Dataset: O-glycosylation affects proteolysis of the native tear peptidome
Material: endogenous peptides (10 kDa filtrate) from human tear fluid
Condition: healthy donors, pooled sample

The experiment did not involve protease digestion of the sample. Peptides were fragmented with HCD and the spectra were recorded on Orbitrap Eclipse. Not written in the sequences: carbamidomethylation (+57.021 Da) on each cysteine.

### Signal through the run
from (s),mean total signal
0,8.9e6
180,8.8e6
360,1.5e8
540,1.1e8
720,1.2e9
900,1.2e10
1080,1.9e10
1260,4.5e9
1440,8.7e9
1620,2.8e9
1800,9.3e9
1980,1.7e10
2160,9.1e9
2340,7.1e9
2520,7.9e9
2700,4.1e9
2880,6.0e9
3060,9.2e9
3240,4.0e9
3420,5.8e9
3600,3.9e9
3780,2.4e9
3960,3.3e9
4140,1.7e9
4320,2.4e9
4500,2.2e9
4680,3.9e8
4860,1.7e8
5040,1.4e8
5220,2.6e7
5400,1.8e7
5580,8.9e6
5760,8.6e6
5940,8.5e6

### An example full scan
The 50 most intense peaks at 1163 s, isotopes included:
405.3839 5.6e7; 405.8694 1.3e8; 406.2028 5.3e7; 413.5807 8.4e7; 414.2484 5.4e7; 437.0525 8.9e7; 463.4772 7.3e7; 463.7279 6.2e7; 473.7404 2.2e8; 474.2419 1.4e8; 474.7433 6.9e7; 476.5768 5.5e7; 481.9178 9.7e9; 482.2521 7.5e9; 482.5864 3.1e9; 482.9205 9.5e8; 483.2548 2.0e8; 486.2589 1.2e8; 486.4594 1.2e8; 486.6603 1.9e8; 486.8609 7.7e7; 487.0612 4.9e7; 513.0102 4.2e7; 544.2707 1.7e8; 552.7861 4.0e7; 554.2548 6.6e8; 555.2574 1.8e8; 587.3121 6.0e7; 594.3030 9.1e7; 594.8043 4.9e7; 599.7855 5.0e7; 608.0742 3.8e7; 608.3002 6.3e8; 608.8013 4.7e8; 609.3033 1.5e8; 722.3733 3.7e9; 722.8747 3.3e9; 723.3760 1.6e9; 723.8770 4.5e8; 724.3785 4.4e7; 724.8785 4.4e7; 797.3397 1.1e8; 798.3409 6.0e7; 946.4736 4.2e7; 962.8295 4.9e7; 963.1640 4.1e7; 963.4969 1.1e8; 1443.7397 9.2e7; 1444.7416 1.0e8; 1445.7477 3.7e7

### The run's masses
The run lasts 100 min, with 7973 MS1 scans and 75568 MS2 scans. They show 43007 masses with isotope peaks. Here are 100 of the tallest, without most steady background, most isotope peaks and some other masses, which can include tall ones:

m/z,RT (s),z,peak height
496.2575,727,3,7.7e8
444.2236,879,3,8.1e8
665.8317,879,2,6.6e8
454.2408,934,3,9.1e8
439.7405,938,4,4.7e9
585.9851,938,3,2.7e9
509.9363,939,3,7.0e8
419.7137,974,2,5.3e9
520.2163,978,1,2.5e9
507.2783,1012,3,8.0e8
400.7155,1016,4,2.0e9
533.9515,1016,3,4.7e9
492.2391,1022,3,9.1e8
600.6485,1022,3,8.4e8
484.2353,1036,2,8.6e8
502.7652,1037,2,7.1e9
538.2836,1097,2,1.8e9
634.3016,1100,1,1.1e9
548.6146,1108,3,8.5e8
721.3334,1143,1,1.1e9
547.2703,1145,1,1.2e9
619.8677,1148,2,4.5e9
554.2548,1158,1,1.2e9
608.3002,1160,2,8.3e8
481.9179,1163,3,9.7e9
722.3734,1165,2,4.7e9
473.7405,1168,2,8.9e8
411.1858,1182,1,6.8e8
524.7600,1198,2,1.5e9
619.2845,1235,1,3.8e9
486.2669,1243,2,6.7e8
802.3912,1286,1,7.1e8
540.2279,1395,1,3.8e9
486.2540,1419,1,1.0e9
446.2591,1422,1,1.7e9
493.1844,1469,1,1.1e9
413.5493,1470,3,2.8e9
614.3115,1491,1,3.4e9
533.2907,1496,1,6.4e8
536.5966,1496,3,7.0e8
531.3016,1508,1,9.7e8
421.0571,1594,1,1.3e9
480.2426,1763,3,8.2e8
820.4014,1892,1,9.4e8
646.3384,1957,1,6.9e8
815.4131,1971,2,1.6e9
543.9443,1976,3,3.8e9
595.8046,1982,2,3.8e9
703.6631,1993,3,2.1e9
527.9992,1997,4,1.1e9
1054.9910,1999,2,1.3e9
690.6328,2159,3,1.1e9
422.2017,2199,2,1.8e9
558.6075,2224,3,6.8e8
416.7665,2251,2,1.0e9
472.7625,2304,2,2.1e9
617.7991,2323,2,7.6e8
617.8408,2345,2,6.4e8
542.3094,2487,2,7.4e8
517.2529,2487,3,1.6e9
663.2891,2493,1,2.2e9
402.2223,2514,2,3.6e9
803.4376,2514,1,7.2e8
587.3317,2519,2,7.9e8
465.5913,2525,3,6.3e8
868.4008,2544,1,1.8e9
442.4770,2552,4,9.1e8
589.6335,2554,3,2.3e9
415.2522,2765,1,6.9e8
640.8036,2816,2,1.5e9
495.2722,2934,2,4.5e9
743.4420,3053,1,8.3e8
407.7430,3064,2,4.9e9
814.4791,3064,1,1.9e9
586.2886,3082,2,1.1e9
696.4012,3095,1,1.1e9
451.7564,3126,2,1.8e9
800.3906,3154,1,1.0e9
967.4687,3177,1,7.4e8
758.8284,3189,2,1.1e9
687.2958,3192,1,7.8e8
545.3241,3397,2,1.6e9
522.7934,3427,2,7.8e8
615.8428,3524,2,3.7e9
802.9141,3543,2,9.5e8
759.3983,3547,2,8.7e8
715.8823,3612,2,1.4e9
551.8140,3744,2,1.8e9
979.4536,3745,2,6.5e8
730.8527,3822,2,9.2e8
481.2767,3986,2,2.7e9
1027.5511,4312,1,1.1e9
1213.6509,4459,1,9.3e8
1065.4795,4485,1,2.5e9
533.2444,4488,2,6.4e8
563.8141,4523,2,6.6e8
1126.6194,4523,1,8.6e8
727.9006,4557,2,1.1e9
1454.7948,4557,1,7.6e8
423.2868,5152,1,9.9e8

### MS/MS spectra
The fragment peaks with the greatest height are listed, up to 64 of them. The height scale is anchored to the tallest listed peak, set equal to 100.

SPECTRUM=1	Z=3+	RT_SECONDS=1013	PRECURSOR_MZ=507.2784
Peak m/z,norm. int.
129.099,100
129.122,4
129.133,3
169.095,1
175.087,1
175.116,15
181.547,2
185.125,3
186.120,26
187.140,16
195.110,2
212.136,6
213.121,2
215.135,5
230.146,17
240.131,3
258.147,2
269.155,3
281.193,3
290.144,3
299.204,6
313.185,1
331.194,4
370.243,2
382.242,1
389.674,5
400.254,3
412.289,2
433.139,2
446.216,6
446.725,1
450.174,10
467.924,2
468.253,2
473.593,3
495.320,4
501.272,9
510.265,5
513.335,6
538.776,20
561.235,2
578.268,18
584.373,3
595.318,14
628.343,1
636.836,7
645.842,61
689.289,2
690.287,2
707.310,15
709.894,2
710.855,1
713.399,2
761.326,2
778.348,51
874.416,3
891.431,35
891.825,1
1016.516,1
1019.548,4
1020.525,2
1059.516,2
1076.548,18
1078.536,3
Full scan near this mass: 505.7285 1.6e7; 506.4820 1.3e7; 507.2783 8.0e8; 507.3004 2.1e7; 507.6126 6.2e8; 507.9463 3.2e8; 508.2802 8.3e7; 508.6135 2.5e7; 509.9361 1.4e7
Peptide: TKTLGKIAEKCDR (0.99)
Protein: Secretoglobin family 1D member 1 (SCGB1D1, O95968)
Matched peaks: [(175.116, "y1"), (212.136, "b2-H2O"), (213.121, "b2-NH3"), (230.146, "b2"), (290.144, "y2"), (299.204, "internal LGK"), (313.185, "b3-H2O"), (331.194, "b3"), (370.243, "internal GKIA"), (389.674, "y6 2+"), (400.254, "internal KTLG"), (412.289, "internal LGKI"), (446.216, "y7 2+"), (450.174, "y3"), (473.593, "y12 3+"), (501.272, "parent-H2O 3+"), (510.265, "y8 2+"), (538.776, "y9 2+"), (561.235, "y4-NH3"), (578.268, "y4"), (595.318, "y10 2+"), (636.836, "y11-H2O 2+"), (645.842, "y11 2+"), (690.287, "y5-NH3"), (707.310, "y5"), (709.894, "y12 2+"), (761.326, "y6-NH3"), (778.348, "y6"), (891.431, "y7"), (1059.516, "y9-NH3"), (1076.548, "y9")]

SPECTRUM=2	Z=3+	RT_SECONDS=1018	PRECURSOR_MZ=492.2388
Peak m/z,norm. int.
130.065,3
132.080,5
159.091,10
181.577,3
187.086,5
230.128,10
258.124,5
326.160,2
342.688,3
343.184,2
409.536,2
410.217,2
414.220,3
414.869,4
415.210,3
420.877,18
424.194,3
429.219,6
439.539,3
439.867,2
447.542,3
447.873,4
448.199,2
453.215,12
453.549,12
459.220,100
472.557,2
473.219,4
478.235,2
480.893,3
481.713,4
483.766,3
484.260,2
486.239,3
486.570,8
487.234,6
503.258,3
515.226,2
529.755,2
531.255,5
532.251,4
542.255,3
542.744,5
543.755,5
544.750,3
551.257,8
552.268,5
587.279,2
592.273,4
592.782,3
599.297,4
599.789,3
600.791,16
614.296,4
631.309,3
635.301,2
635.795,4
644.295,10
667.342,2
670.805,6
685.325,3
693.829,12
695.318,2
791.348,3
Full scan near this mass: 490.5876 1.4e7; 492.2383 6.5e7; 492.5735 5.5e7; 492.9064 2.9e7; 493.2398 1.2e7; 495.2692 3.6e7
Peptide: AWRNRCQNRDV (0.99)
Protein: Lysozyme C (LYZ, P61626)
Matched peaks: [(159.091, "immonium W"), (230.128, "a2"), (258.124, "b2"), (342.688, "b5 2+"), (486.239, "parent-H2O 3+"), (486.570, "parent-NH3 3+"), (503.258, "y4"), (531.255, "y8 2+"), (543.755, "b8 2+"), (600.791, "y9-NH3 2+"), (614.296, "y5-NH3"), (667.342, "b5-NH3"), (670.805, "b10-NH3 2+"), (693.829, "y10-NH3 2+"), (791.348, "y6")]

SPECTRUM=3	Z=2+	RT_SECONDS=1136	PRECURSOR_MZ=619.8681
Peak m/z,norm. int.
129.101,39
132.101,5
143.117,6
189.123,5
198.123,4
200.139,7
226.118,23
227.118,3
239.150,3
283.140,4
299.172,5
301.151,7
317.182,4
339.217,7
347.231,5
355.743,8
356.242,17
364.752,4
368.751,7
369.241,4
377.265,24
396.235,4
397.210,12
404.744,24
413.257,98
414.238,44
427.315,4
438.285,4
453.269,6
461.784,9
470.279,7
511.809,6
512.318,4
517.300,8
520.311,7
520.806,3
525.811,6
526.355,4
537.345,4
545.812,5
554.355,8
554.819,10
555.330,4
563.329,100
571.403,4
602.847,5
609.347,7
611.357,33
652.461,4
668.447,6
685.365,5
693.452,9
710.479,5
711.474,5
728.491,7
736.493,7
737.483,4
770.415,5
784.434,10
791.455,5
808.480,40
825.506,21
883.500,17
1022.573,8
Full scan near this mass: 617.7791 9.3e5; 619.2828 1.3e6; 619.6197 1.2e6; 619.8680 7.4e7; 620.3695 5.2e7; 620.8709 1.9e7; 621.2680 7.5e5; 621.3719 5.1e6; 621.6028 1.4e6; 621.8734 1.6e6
Peptide: KRAKVGAGGGAPVA (0.45)
Protein: Striated muscle preferentially expressed protein kinase (SPEG, Q15772), if the peptide is right
Matched peaks: [(189.123, "y2"), (200.139, "internal AK"), (226.118, "internal GAP"), (283.140, "internal GGAP"), (339.217, "b3-NH3"), (347.231, "b7-H2O 2+"), (356.242, "b3"), (404.744, "b9-NH3 2+"), (413.257, "b9 2+"), (414.238, "y5"), (517.300, "b12-NH3 2+"), (525.811, "b12 2+"), (611.357, "parent-NH3 2+"), (693.452, "b7-H2O"), (711.474, "b7"), (808.480, "b9-NH3"), (825.506, "b9"), (883.500, "y11")]

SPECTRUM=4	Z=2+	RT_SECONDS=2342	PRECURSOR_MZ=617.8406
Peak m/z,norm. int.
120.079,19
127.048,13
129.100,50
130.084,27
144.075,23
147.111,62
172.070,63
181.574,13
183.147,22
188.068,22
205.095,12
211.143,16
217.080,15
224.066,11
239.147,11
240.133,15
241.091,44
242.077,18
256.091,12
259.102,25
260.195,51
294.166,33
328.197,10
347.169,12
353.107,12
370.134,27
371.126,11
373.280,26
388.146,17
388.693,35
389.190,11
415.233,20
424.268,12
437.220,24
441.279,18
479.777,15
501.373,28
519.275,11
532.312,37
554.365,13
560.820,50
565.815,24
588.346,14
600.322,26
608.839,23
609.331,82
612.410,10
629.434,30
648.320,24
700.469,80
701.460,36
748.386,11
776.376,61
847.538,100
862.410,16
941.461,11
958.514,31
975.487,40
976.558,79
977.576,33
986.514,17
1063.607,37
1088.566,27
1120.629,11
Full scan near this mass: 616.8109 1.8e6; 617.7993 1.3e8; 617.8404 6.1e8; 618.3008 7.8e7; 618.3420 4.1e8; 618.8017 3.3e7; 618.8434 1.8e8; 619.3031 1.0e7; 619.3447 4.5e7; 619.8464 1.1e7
Peptide: NGSEFAQKLLK (0.99)
Protein: Extracellular glycoprotein lacritin (LACRT, Q9GZZ8)
Matched peaks: [(120.079, "immonium F"), (129.100, "y1-H2O"), (130.084, "y1-NH3"), (144.075, "a2"), (147.111, "y1"), (172.070, "b2"), (217.080, "internal SE"), (241.091, "b3-H2O"), (242.077, "b3-NH3"), (259.102, "b3"), (260.195, "y2"), (328.197, "internal AQK"), (347.169, "internal FAQ"), (370.134, "b4-H2O"), (373.280, "y3"), (388.146, "b4"), (424.268, "y7 2+"), (441.279, "internal AQKL"), (501.373, "y4"), (532.312, "y9 2+"), (560.820, "y10 2+"), (608.839, "parent-H2O 2+"), (609.331, "parent-NH3 2+"), (612.410, "y5-NH3"), (629.434, "y5"), (700.469, "y6"), (847.538, "y7"), (862.410, "b8"), (975.487, "b9"), (1063.607, "y9"), (1088.566, "b10"), (1120.629, "y10")]

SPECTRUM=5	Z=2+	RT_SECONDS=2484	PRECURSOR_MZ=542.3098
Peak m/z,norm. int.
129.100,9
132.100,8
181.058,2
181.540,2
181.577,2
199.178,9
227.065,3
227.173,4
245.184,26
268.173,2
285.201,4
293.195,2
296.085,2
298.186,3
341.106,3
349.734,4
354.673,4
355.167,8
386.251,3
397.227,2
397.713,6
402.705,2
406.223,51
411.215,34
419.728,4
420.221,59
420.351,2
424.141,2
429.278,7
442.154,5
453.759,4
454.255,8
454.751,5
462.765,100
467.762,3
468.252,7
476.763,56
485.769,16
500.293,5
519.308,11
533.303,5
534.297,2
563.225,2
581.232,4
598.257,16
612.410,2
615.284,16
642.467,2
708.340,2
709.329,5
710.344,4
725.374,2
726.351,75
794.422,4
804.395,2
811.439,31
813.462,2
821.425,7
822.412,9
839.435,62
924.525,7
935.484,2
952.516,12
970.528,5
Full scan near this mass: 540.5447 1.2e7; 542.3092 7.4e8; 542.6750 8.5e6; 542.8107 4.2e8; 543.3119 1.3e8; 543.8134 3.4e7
Peptide: (-17.03)-QDNTRKIII (0.99)
Protein: Prolactin-inducible protein (PIP, P12273)
Matched peaks: [(132.100, "y1"), (227.065, "b2"), (227.173, "y2-H2O"), (245.184, "y2"), (285.201, "internal RK"), (341.106, "b3"), (354.673, "b6-H2O 2+"), (355.167, "b6-NH3 2+"), (386.251, "internal TRK"), (411.215, "b7-H2O 2+"), (420.221, "b7 2+"), (424.141, "b4-H2O"), (429.278, "y7 2+"), (442.154, "b4"), (467.762, "b8-H2O 2+"), (468.252, "b8-NH3 2+"), (476.763, "b8 2+"), (500.293, "internal NTRK"), (533.303, "parent-H2O 2+"), (581.232, "b5-NH3"), (598.257, "b5"), (642.467, "y5"), (708.340, "b6-H2O"), (709.329, "b6-NH3"), (726.351, "b6"), (811.439, "a7"), (821.425, "b7-H2O"), (822.412, "b7-NH3"), (839.435, "b7"), (924.525, "a8"), (935.484, "b8-NH3"), (952.516, "b8")]

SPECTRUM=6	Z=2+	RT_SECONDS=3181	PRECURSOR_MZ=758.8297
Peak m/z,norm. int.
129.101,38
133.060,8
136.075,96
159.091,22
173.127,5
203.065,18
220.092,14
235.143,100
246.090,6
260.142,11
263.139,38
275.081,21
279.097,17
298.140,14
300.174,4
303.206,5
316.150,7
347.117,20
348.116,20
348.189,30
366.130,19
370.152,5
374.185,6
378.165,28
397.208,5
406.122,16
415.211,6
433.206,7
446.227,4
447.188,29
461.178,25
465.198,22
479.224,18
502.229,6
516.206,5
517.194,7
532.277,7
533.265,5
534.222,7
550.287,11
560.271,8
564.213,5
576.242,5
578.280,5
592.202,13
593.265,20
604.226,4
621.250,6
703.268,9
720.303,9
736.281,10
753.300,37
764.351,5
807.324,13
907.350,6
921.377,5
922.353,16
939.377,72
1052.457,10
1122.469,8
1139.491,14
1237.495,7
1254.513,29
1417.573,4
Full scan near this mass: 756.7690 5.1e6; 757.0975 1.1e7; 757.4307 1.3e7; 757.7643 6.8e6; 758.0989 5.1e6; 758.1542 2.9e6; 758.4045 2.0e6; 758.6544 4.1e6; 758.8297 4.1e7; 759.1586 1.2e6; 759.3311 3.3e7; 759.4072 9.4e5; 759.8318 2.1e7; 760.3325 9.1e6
Peptide: VYDSIWCNMKSN (0.99)
Protein: Mammaglobin-B (SCGB2A1, O75556)
Matched peaks: [(133.060, "y1"), (136.075, "immonium Y"), (159.091, "immonium W"), (203.065, "y2-NH3"), (220.092, "y2"), (235.143, "a2"), (246.090, "internal NM"), (260.142, "internal MK"), (263.139, "b2"), (275.081, "internal CN"), (279.097, "internal YD"), (298.140, "internal DSI-H2O"), (316.150, "internal DSI"), (347.117, "internal WC"), (348.116, "internal YDS-H2O"), (348.189, "y3"), (366.130, "internal YDS"), (374.185, "internal NMK"), (378.165, "b3"), (406.122, "internal CNM"), (447.188, "b4-H2O"), (465.198, "b4"), (479.224, "y4"), (502.229, "internal DSIW"), (550.287, "a5"), (560.271, "b5-H2O"), (576.242, "y5-NH3"), (578.280, "b5"), (592.202, "internal WCNM"), (593.265, "y5"), (736.281, "y6-NH3"), (753.300, "y6"), (764.351, "b6"), (921.377, "y7-H2O"), (922.353, "y7-NH3"), (939.377, "y7"), (1052.457, "y8"), (1122.469, "y9-NH3"), (1139.491, "y9"), (1237.495, "y10-NH3"), (1254.513, "y10"), (1417.573, "y11")]

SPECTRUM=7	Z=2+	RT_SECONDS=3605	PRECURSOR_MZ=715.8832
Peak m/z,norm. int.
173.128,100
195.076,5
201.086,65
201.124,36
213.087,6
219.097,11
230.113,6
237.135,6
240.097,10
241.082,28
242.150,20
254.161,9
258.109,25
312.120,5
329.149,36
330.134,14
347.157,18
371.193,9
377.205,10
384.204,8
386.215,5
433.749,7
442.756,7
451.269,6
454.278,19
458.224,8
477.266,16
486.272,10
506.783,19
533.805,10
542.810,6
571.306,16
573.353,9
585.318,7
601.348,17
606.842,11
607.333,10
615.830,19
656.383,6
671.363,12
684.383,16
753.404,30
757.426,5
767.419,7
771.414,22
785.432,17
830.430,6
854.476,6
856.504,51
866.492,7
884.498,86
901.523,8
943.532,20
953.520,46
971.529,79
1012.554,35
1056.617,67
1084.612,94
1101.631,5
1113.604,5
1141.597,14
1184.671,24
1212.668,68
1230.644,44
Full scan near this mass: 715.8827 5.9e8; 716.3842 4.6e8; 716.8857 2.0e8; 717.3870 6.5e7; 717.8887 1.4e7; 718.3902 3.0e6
Peptide: SLPRFPSVSLQEA (0.99)
Protein: Proline-rich protein 4 (PRR4, Q16378)
Matched peaks: [(173.128, "a2"), (201.086, "y2-H2O"), (201.124, "b2"), (219.097, "y2"), (230.113, "internal QE-CO"), (240.097, "internal QE-H2O"), (242.150, "internal LQ"), (254.161, "internal PR"), (258.109, "internal QE"), (329.149, "y3-H2O"), (330.134, "y3-NH3"), (347.157, "y3"), (371.193, "internal LQE"), (433.749, "b8-H2O 2+"), (442.756, "b8 2+"), (454.278, "b4"), (458.224, "internal SLQE"), (477.266, "b9-H2O 2+"), (486.272, "b9 2+"), (533.805, "b10-H2O 2+"), (542.810, "b10 2+"), (573.353, "a5"), (585.318, "internal PRFPS"), (601.348, "b5"), (606.842, "b11 2+"), (615.830, "y11 2+"), (671.363, "b12 2+"), (684.383, "internal PRFPSV"), (767.419, "b7-H2O"), (785.432, "b7"), (830.430, "y8"), (856.504, "a8"), (866.492, "b8-H2O"), (884.498, "b8"), (943.532, "a9"), (953.520, "b9-H2O"), (971.529, "b9"), (1056.617, "a10"), (1084.612, "b10"), (1212.668, "b11"), (1230.644, "y11")]

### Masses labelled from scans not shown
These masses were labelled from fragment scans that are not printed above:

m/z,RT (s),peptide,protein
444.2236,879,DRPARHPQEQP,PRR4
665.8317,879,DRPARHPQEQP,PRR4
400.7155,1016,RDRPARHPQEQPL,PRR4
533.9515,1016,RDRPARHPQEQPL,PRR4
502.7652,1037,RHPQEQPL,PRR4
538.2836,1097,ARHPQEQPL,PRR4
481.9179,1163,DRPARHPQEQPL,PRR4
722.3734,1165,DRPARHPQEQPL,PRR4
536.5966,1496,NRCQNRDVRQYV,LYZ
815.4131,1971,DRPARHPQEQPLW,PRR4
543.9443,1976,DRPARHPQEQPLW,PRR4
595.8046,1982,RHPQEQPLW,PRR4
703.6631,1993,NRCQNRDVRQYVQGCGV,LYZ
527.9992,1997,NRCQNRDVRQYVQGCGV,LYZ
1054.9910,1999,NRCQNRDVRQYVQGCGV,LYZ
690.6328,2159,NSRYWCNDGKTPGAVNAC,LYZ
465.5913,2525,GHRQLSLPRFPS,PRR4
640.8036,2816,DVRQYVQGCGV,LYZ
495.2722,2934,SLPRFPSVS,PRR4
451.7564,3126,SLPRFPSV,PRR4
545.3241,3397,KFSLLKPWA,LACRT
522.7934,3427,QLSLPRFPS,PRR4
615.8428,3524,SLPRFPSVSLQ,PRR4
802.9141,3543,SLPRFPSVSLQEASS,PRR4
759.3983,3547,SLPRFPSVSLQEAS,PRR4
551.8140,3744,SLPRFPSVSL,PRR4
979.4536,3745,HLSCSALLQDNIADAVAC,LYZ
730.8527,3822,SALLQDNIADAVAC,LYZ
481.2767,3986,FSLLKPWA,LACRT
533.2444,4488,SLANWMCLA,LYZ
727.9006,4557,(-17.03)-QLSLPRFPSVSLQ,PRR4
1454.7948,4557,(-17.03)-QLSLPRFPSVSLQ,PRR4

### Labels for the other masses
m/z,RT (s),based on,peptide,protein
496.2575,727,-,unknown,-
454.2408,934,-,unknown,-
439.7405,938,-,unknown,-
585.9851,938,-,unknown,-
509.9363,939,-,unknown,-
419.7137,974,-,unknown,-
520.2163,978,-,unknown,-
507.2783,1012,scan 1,TKTLGKIAEKCDR,SCGB1D1
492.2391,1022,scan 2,AWRNRCQNRDV,LYZ
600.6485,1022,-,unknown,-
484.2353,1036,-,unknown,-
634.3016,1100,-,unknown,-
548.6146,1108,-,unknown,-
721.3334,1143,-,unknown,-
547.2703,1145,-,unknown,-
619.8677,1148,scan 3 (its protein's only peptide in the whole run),KRAKVGAGGGAPVA (only a guess),"SPEG, if the peptide is right (rests on one peptide)"
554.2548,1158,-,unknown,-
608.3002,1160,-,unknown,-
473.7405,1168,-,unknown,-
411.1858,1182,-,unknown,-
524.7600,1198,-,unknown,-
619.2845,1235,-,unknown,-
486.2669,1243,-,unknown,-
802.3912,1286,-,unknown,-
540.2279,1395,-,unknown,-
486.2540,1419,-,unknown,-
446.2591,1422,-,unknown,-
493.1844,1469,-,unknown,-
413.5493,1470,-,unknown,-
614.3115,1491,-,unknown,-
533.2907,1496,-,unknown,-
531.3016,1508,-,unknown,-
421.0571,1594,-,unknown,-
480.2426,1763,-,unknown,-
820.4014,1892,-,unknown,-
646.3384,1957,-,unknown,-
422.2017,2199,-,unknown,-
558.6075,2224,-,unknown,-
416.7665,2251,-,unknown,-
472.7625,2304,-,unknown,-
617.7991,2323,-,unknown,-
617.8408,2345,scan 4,NGSEFAQKLLK,LACRT
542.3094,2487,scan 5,(-17.03)-QDNTRKIII,PIP
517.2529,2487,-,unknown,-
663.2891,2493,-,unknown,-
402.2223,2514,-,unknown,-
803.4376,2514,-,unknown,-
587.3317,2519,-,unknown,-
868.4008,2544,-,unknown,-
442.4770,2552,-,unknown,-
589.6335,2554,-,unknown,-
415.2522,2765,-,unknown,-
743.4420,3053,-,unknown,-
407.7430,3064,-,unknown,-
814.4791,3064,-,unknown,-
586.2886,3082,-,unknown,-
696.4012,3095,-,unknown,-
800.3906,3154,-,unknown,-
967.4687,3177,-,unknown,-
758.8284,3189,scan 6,VYDSIWCNMKSN,SCGB2A1
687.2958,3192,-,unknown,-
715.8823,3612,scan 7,SLPRFPSVSLQEA,PRR4
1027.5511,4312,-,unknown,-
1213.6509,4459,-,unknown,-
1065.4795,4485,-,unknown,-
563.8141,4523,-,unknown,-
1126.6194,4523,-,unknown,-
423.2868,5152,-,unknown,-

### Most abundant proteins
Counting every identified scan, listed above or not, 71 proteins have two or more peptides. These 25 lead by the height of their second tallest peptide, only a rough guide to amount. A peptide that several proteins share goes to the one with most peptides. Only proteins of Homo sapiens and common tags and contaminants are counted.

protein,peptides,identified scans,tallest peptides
"Proline-rich protein 4 (PRR4, Q16378)",195,1833,9.7e9 7.1e9 4.7e9
"Lysozyme C (LYZ, P61626)",537,2754,7.8e9 2.1e9 1.5e9
"Extracellular glycoprotein lacritin (LACRT, Q9GZZ8)",203,944,2.7e9 1.6e9 6.4e8
"Lactotransferrin (LTF, P02788)",438,1678,6.1e8 6.1e8 5.4e8
"Secretoglobin family 1D member 1 (SCGB1D1, O95968)",145,518,8.0e8 5.5e8 4.9e8
"Basic salivary proline-rich protein 2 (PRB2, P02812)",44,259,5.0e8 3.3e8 1.1e8
"Prolactin-inducible protein (PIP, P12273)",15,54,7.4e8 3.0e8 8.2e7
"Mammaglobin-B (SCGB2A1, O75556)",56,233,1.1e9 2.8e8 1.9e8
"Antileukoproteinase (SLPI, P03973)",57,261,4.8e8 2.0e8 1.9e8
"Salivary acidic proline-rich phosphoprotein 1/2 (PRH1, P02810)",51,228,1.6e8 1.4e8 8.2e7
"Opiorphin prepropeptide (OPRPN, Q99935)",114,713,1.6e8 1.2e8 7.9e7
"Lipocalin-1 (LCN1, P31025)",49,156,4.6e8 1.1e8 6.9e7
"Dermcidin (DCD, P81605), a common contaminant",36,74,7.7e7 5.9e7 4.3e7
"Cystatin-S (CST4, P01036)",23,89,6.2e7 5.3e7 5.1e7
"Zinc-alpha-2-glycoprotein (AZGP1, P25311)",34,99,7.2e7 5.0e7 3.7e7
"Mucin-like protein 1 (MUCL1, Q96DR8)",4,22,6.7e7 4.6e7 1.4e7
"Basic salivary proline-rich protein 4 (PRB4, P10163)",21,80,1.0e8 4.0e7 2.4e7
"Polymeric immunoglobulin receptor (PIGR, P01833)",46,109,3.7e7 3.6e7 2.9e7
"C-X-C motif chemokine 17 (CXCL17, Q6UXB2)",6,12,6.4e7 3.4e7 1.5e7
"Neutrophil defensin 1 (DEFA1, P59665)",10,22,1.2e8 3.3e7 8.5e6
"Phospholipase A2, membrane associated (PLA2G2A, P14555)",37,84,2.9e7 2.8e7 2.5e7
"Filaggrin (FLG, P20930), a common contaminant",51,92,8.2e7 2.3e7 1.7e7
"Submaxillary gland androgen-regulated protein 3B (SMR3B, P02814)",26,169,7.1e7 2.1e7 1.4e7
"Keratin, type II cytoskeletal 6A (KRT6A, P02538), a common contaminant",11,18,3.9e7 2.0e7 9.7e6
"Adhesion G-protein coupled receptor V1 (ADGRV1, Q8WXG9)",2,6,2.3e7 2.0e7